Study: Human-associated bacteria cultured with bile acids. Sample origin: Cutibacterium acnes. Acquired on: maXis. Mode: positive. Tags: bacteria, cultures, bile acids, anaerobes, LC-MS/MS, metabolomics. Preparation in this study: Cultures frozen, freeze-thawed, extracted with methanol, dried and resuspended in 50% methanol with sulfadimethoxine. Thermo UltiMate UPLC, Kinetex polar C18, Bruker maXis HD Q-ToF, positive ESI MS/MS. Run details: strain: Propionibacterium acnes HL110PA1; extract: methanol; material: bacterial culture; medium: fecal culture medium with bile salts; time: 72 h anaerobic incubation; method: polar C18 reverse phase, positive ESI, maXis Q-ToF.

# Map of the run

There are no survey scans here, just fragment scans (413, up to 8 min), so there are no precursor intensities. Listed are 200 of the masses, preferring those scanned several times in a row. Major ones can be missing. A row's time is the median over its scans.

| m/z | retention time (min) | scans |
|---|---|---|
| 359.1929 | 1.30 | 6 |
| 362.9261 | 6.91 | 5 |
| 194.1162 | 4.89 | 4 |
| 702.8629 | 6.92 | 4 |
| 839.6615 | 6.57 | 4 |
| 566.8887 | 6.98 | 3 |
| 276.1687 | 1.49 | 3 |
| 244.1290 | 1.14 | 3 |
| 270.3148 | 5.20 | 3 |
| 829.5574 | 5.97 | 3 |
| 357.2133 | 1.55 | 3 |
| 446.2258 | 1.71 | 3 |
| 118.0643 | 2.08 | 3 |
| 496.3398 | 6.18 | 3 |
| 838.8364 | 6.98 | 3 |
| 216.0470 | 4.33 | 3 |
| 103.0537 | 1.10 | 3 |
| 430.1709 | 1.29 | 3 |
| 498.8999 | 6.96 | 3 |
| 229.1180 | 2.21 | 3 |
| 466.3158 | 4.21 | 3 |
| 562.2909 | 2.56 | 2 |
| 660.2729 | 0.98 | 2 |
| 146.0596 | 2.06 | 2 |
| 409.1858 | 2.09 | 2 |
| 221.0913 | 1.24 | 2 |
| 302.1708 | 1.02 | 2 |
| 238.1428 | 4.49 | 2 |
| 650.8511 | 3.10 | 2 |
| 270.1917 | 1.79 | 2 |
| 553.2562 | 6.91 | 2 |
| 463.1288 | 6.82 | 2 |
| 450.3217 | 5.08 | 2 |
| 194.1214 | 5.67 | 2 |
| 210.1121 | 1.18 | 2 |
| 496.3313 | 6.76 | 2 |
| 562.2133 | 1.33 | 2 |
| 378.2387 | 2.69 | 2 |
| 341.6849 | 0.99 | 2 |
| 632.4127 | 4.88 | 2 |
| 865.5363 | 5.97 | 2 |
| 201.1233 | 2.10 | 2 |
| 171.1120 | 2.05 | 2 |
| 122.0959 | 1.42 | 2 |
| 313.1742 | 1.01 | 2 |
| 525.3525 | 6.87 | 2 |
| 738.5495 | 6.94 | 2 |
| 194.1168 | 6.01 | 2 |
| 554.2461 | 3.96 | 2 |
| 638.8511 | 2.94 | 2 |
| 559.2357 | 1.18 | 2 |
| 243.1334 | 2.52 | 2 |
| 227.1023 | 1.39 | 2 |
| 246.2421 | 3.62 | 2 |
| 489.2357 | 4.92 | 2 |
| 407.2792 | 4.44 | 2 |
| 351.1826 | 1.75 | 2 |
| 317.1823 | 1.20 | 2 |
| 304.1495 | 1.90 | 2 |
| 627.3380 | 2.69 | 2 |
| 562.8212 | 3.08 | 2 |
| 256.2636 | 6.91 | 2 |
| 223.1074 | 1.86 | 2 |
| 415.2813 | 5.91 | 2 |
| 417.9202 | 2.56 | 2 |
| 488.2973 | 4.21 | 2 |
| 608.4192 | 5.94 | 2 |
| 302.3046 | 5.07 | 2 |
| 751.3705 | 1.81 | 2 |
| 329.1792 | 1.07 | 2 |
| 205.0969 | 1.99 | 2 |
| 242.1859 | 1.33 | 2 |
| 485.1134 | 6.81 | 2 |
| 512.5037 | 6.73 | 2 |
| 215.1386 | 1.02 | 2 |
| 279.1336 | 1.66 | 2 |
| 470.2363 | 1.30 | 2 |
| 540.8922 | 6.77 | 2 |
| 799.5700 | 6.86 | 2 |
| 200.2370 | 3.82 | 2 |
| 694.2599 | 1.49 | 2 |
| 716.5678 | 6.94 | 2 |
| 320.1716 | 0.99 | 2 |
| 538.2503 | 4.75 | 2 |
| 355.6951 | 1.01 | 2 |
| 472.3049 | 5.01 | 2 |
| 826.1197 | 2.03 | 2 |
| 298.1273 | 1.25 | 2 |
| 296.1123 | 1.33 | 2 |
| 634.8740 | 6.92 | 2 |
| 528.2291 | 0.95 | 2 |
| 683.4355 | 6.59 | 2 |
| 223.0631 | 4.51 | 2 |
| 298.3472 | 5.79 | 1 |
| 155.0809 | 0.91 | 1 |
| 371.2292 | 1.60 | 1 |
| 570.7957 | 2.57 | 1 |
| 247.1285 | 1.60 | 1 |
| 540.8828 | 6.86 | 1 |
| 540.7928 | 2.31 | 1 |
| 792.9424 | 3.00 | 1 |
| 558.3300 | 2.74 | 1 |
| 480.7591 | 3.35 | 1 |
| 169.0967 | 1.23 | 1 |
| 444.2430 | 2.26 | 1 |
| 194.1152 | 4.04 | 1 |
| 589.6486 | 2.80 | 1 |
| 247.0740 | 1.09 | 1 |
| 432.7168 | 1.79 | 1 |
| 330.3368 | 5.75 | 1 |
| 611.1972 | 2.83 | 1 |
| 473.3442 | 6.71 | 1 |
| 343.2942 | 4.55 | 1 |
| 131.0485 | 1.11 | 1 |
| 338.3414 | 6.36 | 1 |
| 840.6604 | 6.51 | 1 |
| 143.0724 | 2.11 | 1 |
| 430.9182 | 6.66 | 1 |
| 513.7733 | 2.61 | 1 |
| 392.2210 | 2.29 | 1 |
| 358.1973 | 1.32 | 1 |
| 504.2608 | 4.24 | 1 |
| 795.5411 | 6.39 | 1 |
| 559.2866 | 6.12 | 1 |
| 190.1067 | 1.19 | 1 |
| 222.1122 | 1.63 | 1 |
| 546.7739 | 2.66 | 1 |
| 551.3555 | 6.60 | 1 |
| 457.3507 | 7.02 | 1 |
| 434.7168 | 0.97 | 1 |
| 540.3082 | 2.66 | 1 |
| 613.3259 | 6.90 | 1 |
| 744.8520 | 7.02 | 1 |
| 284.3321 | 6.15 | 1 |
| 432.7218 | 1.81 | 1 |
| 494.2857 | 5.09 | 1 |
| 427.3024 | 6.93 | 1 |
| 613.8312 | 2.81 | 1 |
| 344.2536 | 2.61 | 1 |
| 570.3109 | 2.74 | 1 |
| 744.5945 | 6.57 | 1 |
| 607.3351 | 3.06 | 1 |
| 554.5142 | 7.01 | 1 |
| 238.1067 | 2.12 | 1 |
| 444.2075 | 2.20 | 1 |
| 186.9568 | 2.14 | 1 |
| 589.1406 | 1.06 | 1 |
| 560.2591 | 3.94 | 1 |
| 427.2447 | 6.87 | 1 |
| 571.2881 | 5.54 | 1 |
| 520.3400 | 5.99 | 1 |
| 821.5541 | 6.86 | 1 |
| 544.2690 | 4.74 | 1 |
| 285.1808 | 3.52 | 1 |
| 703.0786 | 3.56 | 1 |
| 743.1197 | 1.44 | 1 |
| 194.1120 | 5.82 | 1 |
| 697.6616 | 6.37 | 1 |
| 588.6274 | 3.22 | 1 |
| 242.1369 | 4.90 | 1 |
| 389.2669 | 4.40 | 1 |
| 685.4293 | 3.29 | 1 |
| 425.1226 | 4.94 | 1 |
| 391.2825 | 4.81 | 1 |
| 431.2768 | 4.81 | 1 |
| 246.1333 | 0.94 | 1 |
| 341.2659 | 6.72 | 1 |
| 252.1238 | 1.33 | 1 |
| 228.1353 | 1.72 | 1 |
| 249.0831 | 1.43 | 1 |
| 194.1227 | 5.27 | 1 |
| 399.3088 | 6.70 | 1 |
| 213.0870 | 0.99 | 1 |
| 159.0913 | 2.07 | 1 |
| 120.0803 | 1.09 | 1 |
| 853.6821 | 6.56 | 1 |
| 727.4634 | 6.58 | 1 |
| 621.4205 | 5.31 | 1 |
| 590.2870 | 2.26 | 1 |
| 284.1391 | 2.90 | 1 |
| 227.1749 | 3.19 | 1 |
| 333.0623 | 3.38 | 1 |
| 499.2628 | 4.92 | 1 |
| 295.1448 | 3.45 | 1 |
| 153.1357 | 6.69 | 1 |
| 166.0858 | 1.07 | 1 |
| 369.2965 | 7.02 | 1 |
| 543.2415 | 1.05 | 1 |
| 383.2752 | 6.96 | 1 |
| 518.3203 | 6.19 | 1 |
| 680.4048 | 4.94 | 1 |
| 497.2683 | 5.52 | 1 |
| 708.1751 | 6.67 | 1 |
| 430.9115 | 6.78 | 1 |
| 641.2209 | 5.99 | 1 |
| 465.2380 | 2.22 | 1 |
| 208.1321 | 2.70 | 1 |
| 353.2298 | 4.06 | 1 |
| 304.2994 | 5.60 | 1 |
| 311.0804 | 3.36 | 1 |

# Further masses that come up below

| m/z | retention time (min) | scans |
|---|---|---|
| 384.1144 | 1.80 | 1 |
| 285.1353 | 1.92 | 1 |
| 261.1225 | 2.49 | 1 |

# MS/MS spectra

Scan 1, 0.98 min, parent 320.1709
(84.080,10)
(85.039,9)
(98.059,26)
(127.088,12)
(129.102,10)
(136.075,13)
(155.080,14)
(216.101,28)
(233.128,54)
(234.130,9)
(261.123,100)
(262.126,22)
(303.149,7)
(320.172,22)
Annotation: [M+H]+ of C15H21N5O3; a weak lead is N=C(N)NCCCC1NC(=O)C(Cc2ccc(O)cc2)NC1=O or something close to it. Estimated probability 0.69.
Annotated peaks:
- 84.080: C5H10N+
- 85.039: C3H5N2O+
- 98.059: C5H8NO+
- 129.102: C6H13N2O+ loss of C9H9N3O2
- 136.075: C8H10NO+ loss of C7H12N4O2
- 155.080: C7H11N2O2+ loss of C8H11N3O
- 216.101: C13H14NO2+ loss of C2H8N4O
- 233.128: C13H17N2O2+ loss of C2H5N3O
- 261.123: C14H17N2O3+ loss of CH5N3
- 320.172: C15H22N5O3+ (precursor)

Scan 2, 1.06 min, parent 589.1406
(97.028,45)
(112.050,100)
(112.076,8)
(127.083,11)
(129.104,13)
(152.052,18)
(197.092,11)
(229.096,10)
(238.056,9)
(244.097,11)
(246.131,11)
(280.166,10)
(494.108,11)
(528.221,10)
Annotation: [M+H]+ of C19H25N8O12P; a weak lead is Nc1ccn(C2OC(COP(=O)(O)OC3C(CO)OC(n4cnc5c(=O)[nH]c(N)nc54)C3O)C(O)C2O)c(=O)n1 or something close to it. Estimated probability 0.50.
Annotated peaks:
- 97.028: C5H5O2+
- 112.050: C4H6N3O+
- 112.076: C6H10NO+
Structure candidates for C19H25N8O12P [M+H]+, most likely first:
- Nc1ccn(C2OC(COP(=O)(O)OC3C(CO)OC(n4cnc5c(=O)[nH]c(N)nc54)C3O)C(O)C2O)c(=O)n1: 0.23
- Nc1ccn(C2OC(COP(=O)(O)OC3C(O)C(CO)OC3n3cnc4c(=O)[nH]c(N)nc43)C(O)C2O)c(=O)n1: 0.16
- Nc1ccn(C2OC(CO)C(OP(=O)(O)OCC3OC(n4cnc5c(=O)[nH]c(N)nc54)C(O)C3O)C2O)c(=O)n1: 0.12
- Nc1ccn(C2OC(COP(=O)(O)OCC3OC(n4cnc5c(=O)[nH]c(N)nc54)C(O)C3O)C(O)C2O)c(=O)n1: 0.03
- Nc1ccn(C2OC(C(OP(=O)(O)O)C3C(CO)OC(n4cnc5c(=O)[nH]c(N)nc54)C3O)C(O)C2O)c(=O)n1: 0.03
- something else: 0.43

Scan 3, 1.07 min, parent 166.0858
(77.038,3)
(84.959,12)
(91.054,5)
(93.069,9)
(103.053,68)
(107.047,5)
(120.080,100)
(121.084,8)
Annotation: [M+H]+, C9H11NO2, NC(Cc1ccccc1)C(=O)O, Phenylalanine [level 2].
Annotated peaks:
- 91.054: C7H7+ benzyl/tropylium
- 93.069: C7H9+ (piece *Cc1ccccc1)
- 103.053: C8H7+ loss of CH5NO2
- 120.080: C8H10N+ phenylalanine immonium

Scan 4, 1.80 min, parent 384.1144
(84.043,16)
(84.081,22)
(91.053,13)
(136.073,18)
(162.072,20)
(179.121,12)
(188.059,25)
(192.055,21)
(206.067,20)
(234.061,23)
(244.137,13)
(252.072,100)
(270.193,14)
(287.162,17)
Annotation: Tentatively S-N6-succinyladenosine, O=C(O)CC(Nc1ncnc2c1ncn2C1OC(CO)C(O)C1O)C(=O)O (C14H17N5O8, [M+H]+). Estimated probability 0.53.
Annotated peaks:
- 84.081: C5H10N+
- 252.072: C9H10N5O4+ loss of C5H8O4
Structure candidates for C14H17N5O8 [M+H]+, most likely first:
- S-N6-succinyladenosine, O=C(O)CC(Nc1ncnc2c1ncn2C1OC(CO)C(O)C1O)C(=O)O: 0.53
- something else: 0.47

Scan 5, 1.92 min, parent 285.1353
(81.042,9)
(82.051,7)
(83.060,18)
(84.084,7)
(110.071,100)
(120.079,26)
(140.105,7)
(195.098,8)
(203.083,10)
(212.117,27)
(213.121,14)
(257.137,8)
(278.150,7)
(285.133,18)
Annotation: [M+H]+ of C15H16N4O2; a weak lead is CYCLO(-HIS-PHE), O=C1NC(Cc2cnc[nH]2)C(=O)NC1Cc1ccccc1 or something close to it. Estimated probability 0.50. Likely class: Carboxylic acids and derivatives.
Annotated peaks:
- 83.060: C4H7N2+
- 110.071: C5H8N3+ loss of C10H9NO2
- 212.117: C13H14N3+ loss of C2H3NO2
- 257.137: C14H17N4O+ loss of CO
- 285.133: C15H17N4O2+ (precursor)
Structure candidates for C15H16N4O2 [M+H]+, most likely first:
- CYCLO(-HIS-PHE), O=C1NC(Cc2cnc[nH]2)C(=O)NC1Cc1ccccc1: 0.40
- something else: 0.60

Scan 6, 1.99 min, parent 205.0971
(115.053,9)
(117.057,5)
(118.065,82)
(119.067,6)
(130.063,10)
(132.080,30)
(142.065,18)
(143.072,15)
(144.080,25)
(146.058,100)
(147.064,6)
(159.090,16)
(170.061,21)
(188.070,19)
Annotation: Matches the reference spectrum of Tryptophan. Formula C11H12N2O2, ion [M+H]+, structure NC(Cc1c[nH]c2ccccc12)C(=O)O.
Annotated peaks:
- 115.053: C9H7+ loss of C2H6N2O2
- 118.065: C8H8N+ (piece *c1c[nH]c2ccccc12)
- 132.080: C9H10N+ (piece *Cc1c[nH]c2ccccc12)
- 142.065: C10H8N+ loss of CH5NO2
- 143.072: C10H9N+•
- 144.080: C10H10N+ loss of CH3NO2
- 146.058: C9H8NO+ loss of C2H5NO
- 159.090: C10H11N2+ tryptophan immonium
- 188.070: C11H10NO2+ loss of NH3

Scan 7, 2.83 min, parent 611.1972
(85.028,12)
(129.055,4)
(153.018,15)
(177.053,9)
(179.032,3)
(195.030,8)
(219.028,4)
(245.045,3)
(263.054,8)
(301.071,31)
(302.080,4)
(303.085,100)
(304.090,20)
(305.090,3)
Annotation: Level 3: C28H34O15 | [M+H]+ | Hesperidin or isomer | COc1ccc(C2CC(=O)c3c(O)cc(OC4OC(COC5OC(C)C(O)C(O)C5O)C(O)C(O)C4O)cc3O2)cc1O The isomer Neohesperidin (COc1ccc(C2CC(=O)c3c(O)cc(OC4OC(CO)C(O)C(O)C4OC4OC(C)C(O)C(O)C4O)cc3O2)cc1O) fits about as well.
Annotated peaks:
- 85.028: C4H5O2+
- 153.018: C7H5O4+
- 177.053: C10H9O3+
- 179.032: C9H7O4+
- 219.028: C11H7O5+
- 245.045: C13H9O5+
- 263.054: C13H11O6+
- 301.071: C16H13O6+
- 303.085: C16H15O6+

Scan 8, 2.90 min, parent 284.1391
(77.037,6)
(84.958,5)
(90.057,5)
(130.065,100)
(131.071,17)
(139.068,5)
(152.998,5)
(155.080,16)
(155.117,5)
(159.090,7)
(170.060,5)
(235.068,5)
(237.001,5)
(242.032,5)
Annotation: [M+H]+ of C16H17N3O2; a weak lead is cyclo(L-Trp-L-Pro), O=C1NC(Cc2c[nH]c3ccccc23)C(=O)N2CCCC12 or something close to it. Estimated probability 0.58.
Annotated peaks:
- 77.037: C6H5+
- 130.065: C9H8N+ loss of C7H10N2O2
- 155.080: C7H11N2O2+ loss of C9H7N
- 159.090: C10H11N2+ loss of C6H7NO2
- 170.060: C11H8NO+ loss of C5H10N2O

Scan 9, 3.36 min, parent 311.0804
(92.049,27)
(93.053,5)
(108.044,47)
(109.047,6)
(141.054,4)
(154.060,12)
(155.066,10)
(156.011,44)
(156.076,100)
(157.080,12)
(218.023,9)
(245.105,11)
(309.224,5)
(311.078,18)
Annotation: Likely Sulfadimethoxine, COc1cc(NS(=O)(=O)c2ccc(N)cc2)nc(OC)n1 (C12H14N4O4S, [M+H]+). Estimated probability 0.77.
Annotated peaks:
- 92.049: C6H6N+ (piece *c1ccc(N)cc1)
- 108.044: C6H6NO+
- 154.060: C6H8N3O2+ (piece *Nc1cc(OC)nc(OC)n1)
- 156.011: C6H6NO2S+ (piece *S(=O)(=O)c1ccc(N)cc1)
- 156.076: C6H10N3O2+ (piece *Nc1cc(OC)nc(OC)n1)
- 218.023: C6H8N3O4S+ (piece *S(=O)(=O)Nc1cc(OC)nc(OC)n1)
- 311.078: C12H15N4O4S+ (precursor)
Structure candidates for C12H14N4O4S [M+H]+, most likely first:
- Sulfadimethoxine, COc1cc(NS(=O)(=O)c2ccc(N)cc2)nc(OC)n1: 0.77
- sulphamoprine, COc1cc(OC)nc(NS(=O)(=O)c2ccc(N)cc2)n1: 0.09
- Sulfadoxine, COc1ncnc(NS(=O)(=O)c2ccc(N)cc2)c1OC: 0.05
- something else: 0.09

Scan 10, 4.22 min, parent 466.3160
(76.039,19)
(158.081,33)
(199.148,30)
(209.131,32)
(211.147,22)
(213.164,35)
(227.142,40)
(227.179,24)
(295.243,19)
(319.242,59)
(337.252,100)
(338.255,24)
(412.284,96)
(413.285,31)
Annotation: Level 2: glycocholic acid | C26H43NO6 | [M+H]+ | CC(CCC(=O)NCC(=O)O)C1CCC2C3C(O)CC4CC(O)CCC4(C)C3CC(O)C12C.
Annotated peaks:
- 76.039: C2H6NO2+
- 158.081: C7H12NO3+ (piece *C(C)CCC(=O)NCC(=O)O)
- 199.148: C15H19+
- 209.131: C16H17+
- 211.147: C16H19+
- 213.164: C16H21+
- 227.142: C16H19O+
- 227.179: C17H23+
- 319.242: C24H31+
- 337.252: C24H33O+
- 412.284: C26H38NO3+ loss of 3 H2O

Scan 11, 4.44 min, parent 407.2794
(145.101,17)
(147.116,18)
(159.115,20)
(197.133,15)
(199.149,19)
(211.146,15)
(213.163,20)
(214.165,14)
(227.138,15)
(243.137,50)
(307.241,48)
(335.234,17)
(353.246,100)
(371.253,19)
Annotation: Likely 3-alpha-7-beta-12-keto, CC(CCC(=O)O)C1CCC2C3C(O)CC4CC(O)CCC4(C)C3CC(=O)C12C (C24H38O5, [M+H]+). Estimated probability 0.72.
Annotated peaks:
- 145.101: C11H13+
- 147.116: C11H15+
- 159.115: C12H15+
- 213.163: C16H21+ loss of C8H18O5
- 307.241: C23H31+
- 335.234: C24H31O+
- 353.246: C24H33O2+ loss of 3 H2O
Structure candidates for C24H38O5 [M+H]+, most likely first:
- 3-alpha-7-beta-12-keto, CC(CCC(=O)O)C1CCC2C3C(O)CC4CC(O)CCC4(C)C3CC(=O)C12C: 0.72
- something else: 0.28

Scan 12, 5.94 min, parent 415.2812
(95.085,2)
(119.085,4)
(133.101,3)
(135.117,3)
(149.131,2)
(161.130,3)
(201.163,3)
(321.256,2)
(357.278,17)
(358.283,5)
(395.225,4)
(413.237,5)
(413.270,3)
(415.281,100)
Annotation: Level 3: C24H40O4 | [M+Na]+ | ChenoDeoxyCholic acid or isomer | CC(CCC(=O)O)C1CCC2C3C(O)CC4CC(O)CCC4(C)C3CCC12C The isomer Deoxycholic acid (CC(CCC(=O)O)C1CCC2C3CCC4CC(O)CCC4(C)C3CC(O)C12C) fits about as well.
Annotated peaks:
- 95.085: C7H11+
- 119.085: C9H11+
- 133.101: C10H13+
- 149.131: C11H17+
- 201.163: C15H21+
- 321.256: C24H33+
- 357.278: C24H37O2+
- 415.281: C24H40NaO4+ (precursor)

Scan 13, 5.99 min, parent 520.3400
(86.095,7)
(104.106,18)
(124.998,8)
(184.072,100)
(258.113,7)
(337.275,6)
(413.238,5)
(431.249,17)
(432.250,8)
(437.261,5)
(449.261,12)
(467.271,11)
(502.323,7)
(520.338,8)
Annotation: Fragments are those of a lysophosphatidylcholine. Mass fits LPC 18:2, C26H50NO7P, as [M+H]+.
Annotated peaks:
- 104.106: C5H14NO+
- 184.072: C5H15NO4P+
- 432.250: C21H39NO6P+ loss of C5H12O
- 520.338: C26H51NO7P+ (precursor)

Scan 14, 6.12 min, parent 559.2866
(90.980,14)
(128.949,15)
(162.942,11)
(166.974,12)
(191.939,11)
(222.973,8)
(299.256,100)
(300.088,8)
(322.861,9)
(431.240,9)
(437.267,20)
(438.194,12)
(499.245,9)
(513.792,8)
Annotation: Tentatively the lipid LPI 15:0 (C24H47O12P, [M+H]+). Estimated probability 0.59.
Annotated peaks:
- 162.942: C3O6P+
- 166.974: C3H4O6P+
- 299.256: C18H35O3+
- 431.240: C18H40O9P+ loss of C6H8O3

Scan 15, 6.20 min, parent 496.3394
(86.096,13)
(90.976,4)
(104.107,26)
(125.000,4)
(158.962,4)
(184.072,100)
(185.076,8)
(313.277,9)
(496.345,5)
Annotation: Level 3: LPC 16:0 | C24H50NO7P | [M+H]+. The spectrum gives chain length, not branching or attachment site.
Annotated peaks:
- 86.096: C5H12N+
- 104.107: C5H14NO+
- 184.072: C5H15NO4P+

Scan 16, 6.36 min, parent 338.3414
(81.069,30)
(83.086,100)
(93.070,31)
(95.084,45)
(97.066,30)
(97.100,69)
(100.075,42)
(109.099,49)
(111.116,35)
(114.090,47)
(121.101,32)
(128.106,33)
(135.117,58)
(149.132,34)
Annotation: Tentatively the lipid FA 22:1 amide (C22H43NO, [M+H]+). Estimated probability 0.52.
Annotated peaks:
- 81.069: C6H9+
- 83.086: C6H11+
- 93.070: C7H9+
- 95.084: C7H11+
- 97.100: C7H13+
- 100.075: C5H10NO+
- 111.116: C8H15+
- 114.090: C6H12NO+
- 121.101: C9H13+
- 128.106: C7H14NO+
- 135.117: C10H15+
- 149.132: C11H17+

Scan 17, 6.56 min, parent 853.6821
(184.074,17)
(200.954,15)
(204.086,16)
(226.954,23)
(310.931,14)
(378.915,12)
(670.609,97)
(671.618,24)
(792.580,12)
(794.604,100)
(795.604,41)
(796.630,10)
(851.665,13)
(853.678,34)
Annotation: Tentatively the lipid SM 42:1;O3 (C47H95N2O7P, [M+Na]+). This scan alone may not settle the call. Estimated probability 0.67.
Annotated peaks:
- 794.604: C44H86NNaO7P+ loss of C3H9N
- 853.678: C47H95N2NaO7P+ (precursor)

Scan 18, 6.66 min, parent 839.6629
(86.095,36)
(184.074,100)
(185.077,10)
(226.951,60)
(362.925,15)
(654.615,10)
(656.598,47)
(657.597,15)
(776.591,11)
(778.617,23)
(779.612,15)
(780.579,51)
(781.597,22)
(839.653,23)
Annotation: Tentatively the lipid PC O-40:5 (C48H88NO7P, [M+NH4]+). This scan alone may not settle the call. Estimated probability 0.69.
Annotated peaks:
- 654.615: C44H80NO2+ loss of C4H12NO5P
- 776.591: C46H83NO6P+
- 778.617: C47H87O6P+•
- 779.612: C46H86NO6P+•
- 781.597: C45H84NO7P+•
- 839.653: C48H92N2O7P+ (precursor)

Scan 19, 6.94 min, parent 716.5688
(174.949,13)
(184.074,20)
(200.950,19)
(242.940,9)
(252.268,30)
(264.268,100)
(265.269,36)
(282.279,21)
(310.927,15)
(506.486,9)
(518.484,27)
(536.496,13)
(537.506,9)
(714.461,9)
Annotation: Lipid HexCer 34:1;O3 (C40H77NO9, [M+H]+); chains and positions are not fixed. Estimated probability 0.91.
Annotated peaks:
- 252.268: C17H34N+
- 264.268: C18H34N+
- 282.279: C18H36NO+
- 518.484: C38H62+•
- 536.496: C38H64O+•

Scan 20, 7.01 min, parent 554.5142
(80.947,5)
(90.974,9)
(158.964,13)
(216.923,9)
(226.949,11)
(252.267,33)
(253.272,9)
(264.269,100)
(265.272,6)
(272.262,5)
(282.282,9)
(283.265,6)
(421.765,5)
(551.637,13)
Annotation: Likely the lipid Cer 34:1;O3 (C34H67NO4, [M+H]+). Estimated probability 0.76.
Annotated peaks:
- 252.267: C17H34N+
- 264.269: C18H34N+

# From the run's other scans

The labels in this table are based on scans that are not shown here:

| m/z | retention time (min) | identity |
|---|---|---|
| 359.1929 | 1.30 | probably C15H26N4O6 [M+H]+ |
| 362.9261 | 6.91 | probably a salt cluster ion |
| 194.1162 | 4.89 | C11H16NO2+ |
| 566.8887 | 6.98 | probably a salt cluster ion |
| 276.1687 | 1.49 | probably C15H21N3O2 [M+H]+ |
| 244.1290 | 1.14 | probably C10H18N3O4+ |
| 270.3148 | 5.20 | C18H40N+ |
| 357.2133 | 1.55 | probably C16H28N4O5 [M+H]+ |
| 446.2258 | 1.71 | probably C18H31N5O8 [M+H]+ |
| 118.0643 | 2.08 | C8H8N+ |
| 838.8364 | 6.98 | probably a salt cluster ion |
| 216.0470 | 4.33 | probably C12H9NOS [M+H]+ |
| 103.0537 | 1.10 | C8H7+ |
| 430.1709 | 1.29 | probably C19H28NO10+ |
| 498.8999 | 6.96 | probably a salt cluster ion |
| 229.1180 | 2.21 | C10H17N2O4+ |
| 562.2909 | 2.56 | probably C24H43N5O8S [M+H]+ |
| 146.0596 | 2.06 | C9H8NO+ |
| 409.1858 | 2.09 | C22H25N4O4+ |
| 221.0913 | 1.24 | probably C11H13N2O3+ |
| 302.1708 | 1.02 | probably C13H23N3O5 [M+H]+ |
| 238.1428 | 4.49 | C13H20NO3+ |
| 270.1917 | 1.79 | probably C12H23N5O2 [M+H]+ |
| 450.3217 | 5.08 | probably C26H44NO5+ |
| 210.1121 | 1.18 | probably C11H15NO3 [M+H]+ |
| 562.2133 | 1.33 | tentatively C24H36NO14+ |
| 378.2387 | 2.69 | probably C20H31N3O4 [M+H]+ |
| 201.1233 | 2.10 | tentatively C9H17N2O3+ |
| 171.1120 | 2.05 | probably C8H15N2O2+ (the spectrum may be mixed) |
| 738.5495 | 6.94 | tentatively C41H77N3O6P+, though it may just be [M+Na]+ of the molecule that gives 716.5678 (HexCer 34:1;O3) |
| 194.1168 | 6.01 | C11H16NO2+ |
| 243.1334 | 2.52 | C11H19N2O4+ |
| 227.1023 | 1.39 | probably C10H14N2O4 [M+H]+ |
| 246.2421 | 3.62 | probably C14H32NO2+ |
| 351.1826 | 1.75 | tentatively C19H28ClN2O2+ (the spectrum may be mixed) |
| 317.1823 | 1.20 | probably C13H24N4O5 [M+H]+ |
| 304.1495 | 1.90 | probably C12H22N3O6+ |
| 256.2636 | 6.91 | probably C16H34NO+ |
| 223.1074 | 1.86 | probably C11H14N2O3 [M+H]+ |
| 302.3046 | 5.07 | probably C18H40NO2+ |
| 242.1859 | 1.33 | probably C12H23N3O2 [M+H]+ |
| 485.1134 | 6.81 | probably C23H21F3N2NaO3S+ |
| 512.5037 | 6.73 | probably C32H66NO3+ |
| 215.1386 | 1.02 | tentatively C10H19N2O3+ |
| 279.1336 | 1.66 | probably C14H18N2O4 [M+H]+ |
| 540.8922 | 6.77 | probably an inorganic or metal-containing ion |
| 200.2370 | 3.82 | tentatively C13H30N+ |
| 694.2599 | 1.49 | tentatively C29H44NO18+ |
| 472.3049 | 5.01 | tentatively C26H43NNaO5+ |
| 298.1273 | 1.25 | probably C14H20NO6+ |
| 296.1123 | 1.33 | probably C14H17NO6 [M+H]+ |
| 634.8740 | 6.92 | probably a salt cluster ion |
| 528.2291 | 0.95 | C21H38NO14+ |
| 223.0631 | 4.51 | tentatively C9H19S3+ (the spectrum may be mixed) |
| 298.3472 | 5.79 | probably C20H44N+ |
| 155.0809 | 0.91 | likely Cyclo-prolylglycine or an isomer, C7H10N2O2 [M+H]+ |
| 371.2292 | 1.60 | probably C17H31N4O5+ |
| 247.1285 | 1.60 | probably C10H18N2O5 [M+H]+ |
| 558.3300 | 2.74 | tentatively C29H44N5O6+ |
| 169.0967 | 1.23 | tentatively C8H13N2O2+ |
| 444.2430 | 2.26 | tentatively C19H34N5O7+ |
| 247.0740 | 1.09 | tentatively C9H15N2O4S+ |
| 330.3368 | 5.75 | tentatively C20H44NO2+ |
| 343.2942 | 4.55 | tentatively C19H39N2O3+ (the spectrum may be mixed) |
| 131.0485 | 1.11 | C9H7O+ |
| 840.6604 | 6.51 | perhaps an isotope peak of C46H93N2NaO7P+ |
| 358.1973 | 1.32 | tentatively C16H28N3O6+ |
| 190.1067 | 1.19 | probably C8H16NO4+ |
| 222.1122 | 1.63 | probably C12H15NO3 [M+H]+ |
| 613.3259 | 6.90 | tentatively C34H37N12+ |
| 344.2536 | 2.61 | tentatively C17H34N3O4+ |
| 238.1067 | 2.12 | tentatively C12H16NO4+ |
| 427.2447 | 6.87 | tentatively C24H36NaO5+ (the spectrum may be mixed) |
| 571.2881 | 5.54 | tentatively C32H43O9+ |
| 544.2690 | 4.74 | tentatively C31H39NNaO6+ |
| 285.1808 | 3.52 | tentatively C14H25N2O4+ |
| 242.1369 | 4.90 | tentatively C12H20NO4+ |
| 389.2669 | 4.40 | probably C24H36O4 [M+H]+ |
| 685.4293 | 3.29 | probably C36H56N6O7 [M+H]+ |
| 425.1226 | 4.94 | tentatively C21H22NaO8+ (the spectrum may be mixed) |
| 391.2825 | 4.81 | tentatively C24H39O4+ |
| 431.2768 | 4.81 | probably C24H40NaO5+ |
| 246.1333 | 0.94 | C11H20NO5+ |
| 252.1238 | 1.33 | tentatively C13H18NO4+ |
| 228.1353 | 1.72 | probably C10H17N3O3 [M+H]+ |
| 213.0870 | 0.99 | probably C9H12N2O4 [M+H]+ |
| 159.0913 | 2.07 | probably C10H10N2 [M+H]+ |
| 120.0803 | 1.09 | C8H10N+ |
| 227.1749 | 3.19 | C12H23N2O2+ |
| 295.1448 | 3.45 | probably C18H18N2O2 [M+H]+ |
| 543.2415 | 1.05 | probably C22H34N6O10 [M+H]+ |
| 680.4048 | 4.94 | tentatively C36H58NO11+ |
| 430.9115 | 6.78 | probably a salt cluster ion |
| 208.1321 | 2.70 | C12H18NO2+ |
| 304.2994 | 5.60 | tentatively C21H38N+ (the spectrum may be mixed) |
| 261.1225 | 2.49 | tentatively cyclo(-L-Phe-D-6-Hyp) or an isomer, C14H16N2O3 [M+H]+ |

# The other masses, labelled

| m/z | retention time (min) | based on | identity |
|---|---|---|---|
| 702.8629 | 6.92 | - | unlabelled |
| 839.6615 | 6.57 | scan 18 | tentatively PC O-40:5, C48H88NO7P [M+NH4]+ |
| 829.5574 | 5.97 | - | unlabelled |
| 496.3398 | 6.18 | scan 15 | LPC 16:0, C24H50NO7P [M+H]+ |
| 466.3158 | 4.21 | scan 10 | putatively glycocholic acid, C26H43NO6 [M+H]+ |
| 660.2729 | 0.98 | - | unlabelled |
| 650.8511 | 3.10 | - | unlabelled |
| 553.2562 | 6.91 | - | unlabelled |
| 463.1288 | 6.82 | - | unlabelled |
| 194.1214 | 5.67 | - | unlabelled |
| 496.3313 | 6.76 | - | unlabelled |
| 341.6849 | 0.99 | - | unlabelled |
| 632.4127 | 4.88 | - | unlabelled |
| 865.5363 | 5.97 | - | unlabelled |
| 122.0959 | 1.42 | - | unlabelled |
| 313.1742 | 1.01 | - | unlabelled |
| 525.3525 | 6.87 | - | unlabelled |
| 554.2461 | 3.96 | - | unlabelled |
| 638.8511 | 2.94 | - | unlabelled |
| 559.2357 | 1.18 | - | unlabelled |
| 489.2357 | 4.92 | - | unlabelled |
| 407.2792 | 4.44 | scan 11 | likely 3-alpha-7-beta-12-keto, C24H38O5 [M+H]+ |
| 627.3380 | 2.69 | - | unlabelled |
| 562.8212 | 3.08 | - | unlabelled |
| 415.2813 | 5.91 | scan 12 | tentatively ChenoDeoxyCholic acid or an isomer, C24H40O4 [M+Na]+ |
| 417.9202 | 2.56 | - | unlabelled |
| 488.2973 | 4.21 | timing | probably [M+Na]+ of the molecule that gives 466.3158 (putatively glycocholic acid) |
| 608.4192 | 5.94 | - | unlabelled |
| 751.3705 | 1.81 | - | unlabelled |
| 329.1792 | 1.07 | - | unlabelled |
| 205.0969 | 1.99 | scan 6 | putatively Tryptophan, C11H12N2O2 [M+H]+ |
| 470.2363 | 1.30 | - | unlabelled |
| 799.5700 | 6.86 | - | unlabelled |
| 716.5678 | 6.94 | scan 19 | HexCer 34:1;O3, C40H77NO9 [M+H]+ |
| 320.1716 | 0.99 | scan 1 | tentatively N=C(N)NCCCC1NC(=O)C(Cc2ccc(O)cc2)NC1=O or an isomer, C15H21N5O3 [M+H]+ |
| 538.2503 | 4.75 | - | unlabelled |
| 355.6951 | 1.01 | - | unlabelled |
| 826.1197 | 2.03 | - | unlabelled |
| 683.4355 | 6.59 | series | likely a PEG-type polymer or detergent, in a series with steps of C2H4O |
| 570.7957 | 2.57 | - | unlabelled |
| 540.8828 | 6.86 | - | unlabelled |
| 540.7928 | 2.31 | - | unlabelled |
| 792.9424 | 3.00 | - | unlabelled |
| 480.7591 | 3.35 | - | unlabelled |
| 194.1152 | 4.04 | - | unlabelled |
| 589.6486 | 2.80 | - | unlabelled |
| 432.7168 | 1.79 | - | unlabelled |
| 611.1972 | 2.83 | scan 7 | tentatively Hesperidin or an isomer, C28H34O15 [M+H]+ |
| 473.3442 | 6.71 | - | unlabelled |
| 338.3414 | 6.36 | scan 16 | tentatively FA 22:1 amide, C22H43NO [M+H]+, usually a lab contaminant |
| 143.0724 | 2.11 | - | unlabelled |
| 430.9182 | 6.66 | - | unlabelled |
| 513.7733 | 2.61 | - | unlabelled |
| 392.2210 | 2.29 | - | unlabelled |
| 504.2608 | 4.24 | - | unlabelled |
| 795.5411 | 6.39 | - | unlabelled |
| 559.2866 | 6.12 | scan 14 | tentatively LPI 15:0, C24H47O12P [M+H]+ |
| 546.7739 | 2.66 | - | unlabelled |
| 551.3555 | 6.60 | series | likely a PEG-type polymer or detergent, in a series with steps of C2H4O |
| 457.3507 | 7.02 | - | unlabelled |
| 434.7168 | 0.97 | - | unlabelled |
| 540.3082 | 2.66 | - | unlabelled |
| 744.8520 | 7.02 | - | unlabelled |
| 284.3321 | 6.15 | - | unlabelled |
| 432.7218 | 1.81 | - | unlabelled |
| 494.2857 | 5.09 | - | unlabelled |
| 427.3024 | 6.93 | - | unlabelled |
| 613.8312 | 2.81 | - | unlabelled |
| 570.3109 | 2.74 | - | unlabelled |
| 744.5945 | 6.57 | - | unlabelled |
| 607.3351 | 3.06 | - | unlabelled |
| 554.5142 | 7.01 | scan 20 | likely Cer 34:1;O3, C34H67NO4 [M+H]+ |
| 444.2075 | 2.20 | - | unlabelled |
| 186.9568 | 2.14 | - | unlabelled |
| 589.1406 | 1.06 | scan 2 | tentatively Nc1ccn(C2OC(COP(=O)(O)OC3C(CO)OC(n4cnc5c(=O)[nH]c(N)nc54)C3O)C(O)C2O)c(=O)n1 or an isomer, C19H25N8O12P [M+H]+ |
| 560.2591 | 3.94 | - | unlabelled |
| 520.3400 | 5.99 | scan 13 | LPC 18:2, C26H50NO7P [M+H]+ |
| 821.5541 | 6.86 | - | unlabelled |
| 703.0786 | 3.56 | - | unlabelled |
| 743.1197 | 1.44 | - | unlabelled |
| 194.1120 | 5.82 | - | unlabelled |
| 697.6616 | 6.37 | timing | probably [2M+Na]+ of the molecule that gives 338.3414 (tentatively FA 22:1 amide), usually a lab contaminant |
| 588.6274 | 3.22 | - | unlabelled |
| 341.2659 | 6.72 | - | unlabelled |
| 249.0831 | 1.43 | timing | probably [M+Na]+ of the molecule that gives 227.1023 (C10H14N2O4) |
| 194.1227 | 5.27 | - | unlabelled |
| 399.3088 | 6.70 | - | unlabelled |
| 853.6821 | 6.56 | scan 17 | tentatively SM 42:1;O3, C47H95N2O7P [M+Na]+ |
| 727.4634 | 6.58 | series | likely a PEG-type polymer or detergent, in a series with steps of C2H4O |
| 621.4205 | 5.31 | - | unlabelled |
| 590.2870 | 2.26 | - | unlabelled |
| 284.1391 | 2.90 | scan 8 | tentatively cyclo(L-Trp-L-Pro) or an isomer, C16H17N3O2 [M+H]+ |
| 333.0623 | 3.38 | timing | probably [M+Na]+ of the molecule that gives 311.0804 (likely Sulfadimethoxine), often an added standard |
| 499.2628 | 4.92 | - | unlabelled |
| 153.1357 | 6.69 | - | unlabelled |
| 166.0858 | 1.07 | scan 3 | putatively Phenylalanine, C9H11NO2 [M+H]+ |
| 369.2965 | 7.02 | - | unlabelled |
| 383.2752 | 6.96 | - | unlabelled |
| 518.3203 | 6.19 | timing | probably [M+Na]+ of the molecule that gives 496.3398 (LPC 16:0) |
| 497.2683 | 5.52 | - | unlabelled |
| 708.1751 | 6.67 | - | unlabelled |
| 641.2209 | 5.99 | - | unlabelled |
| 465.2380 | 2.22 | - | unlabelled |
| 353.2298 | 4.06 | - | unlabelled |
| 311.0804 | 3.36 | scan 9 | likely Sulfadimethoxine, C12H14N4O4S [M+H]+, often an added standard |
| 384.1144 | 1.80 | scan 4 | tentatively S-N6-succinyladenosine, C14H17N5O8 [M+H]+ |
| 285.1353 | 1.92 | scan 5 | tentatively CYCLO(-HIS-PHE) or an isomer, C15H16N4O2 [M+H]+ |

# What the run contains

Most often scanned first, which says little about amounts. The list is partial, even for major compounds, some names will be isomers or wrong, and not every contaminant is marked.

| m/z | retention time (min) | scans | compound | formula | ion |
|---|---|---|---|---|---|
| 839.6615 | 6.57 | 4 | tentatively PC O-40:5 | C48H88NO7P | [M+NH4]+ |
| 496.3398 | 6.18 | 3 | LPC 16:0 | C24H50NO7P | [M+H]+ |
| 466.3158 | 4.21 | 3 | putatively glycocholic acid | C26H43NO6 | [M+H]+ |
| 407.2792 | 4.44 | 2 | likely 3-alpha-7-beta-12-keto | C24H38O5 | [M+H]+ |
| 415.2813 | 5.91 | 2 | tentatively ChenoDeoxyCholic acid or an isomer | C24H40O4 | [M+Na]+ |
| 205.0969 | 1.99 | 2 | putatively Tryptophan | C11H12N2O2 | [M+H]+ |
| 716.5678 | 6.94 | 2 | HexCer 34:1;O3 | C40H77NO9 | [M+H]+ |
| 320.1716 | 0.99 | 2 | tentatively N=C(N)NCCCC1NC(=O)C(Cc2ccc(O)cc2)NC1=O or an isomer | C15H21N5O3 | [M+H]+ |
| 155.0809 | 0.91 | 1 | likely Cyclo-prolylglycine or an isomer | C7H10N2O2 | [M+H]+ |
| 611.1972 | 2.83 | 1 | tentatively Hesperidin or an isomer | C28H34O15 | [M+H]+ |
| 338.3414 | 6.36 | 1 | tentatively FA 22:1 amide, usually a lab contaminant | C22H43NO | [M+H]+ |
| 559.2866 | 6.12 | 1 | tentatively LPI 15:0 | C24H47O12P | [M+H]+ |
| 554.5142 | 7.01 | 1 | likely Cer 34:1;O3 | C34H67NO4 | [M+H]+ |
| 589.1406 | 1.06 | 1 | tentatively Nc1ccn(C2OC(COP(=O)(O)OC3C(CO)OC(n4cnc5c(=O)[nH]c(N)nc54)C3O)C(O)C2O)c(=O)n1 or an isomer | C19H25N8O12P | [M+H]+ |
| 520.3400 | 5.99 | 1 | LPC 18:2 | C26H50NO7P | [M+H]+ |
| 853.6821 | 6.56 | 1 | tentatively SM 42:1;O3 | C47H95N2O7P | [M+Na]+ |
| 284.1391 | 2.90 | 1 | tentatively cyclo(L-Trp-L-Pro) or an isomer | C16H17N3O2 | [M+H]+ |
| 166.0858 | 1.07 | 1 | putatively Phenylalanine | C9H11NO2 | [M+H]+ |
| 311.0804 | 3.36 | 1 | likely Sulfadimethoxine, often an added standard | C12H14N4O4S | [M+H]+ |
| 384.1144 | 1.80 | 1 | tentatively S-N6-succinyladenosine | C14H17N5O8 | [M+H]+ |
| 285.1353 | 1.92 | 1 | tentatively CYCLO(-HIS-PHE) or an isomer | C15H16N4O2 | [M+H]+ |
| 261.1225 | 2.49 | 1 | tentatively cyclo(-L-Phe-D-6-Hyp) or an isomer | C14H16N2O3 | [M+H]+ |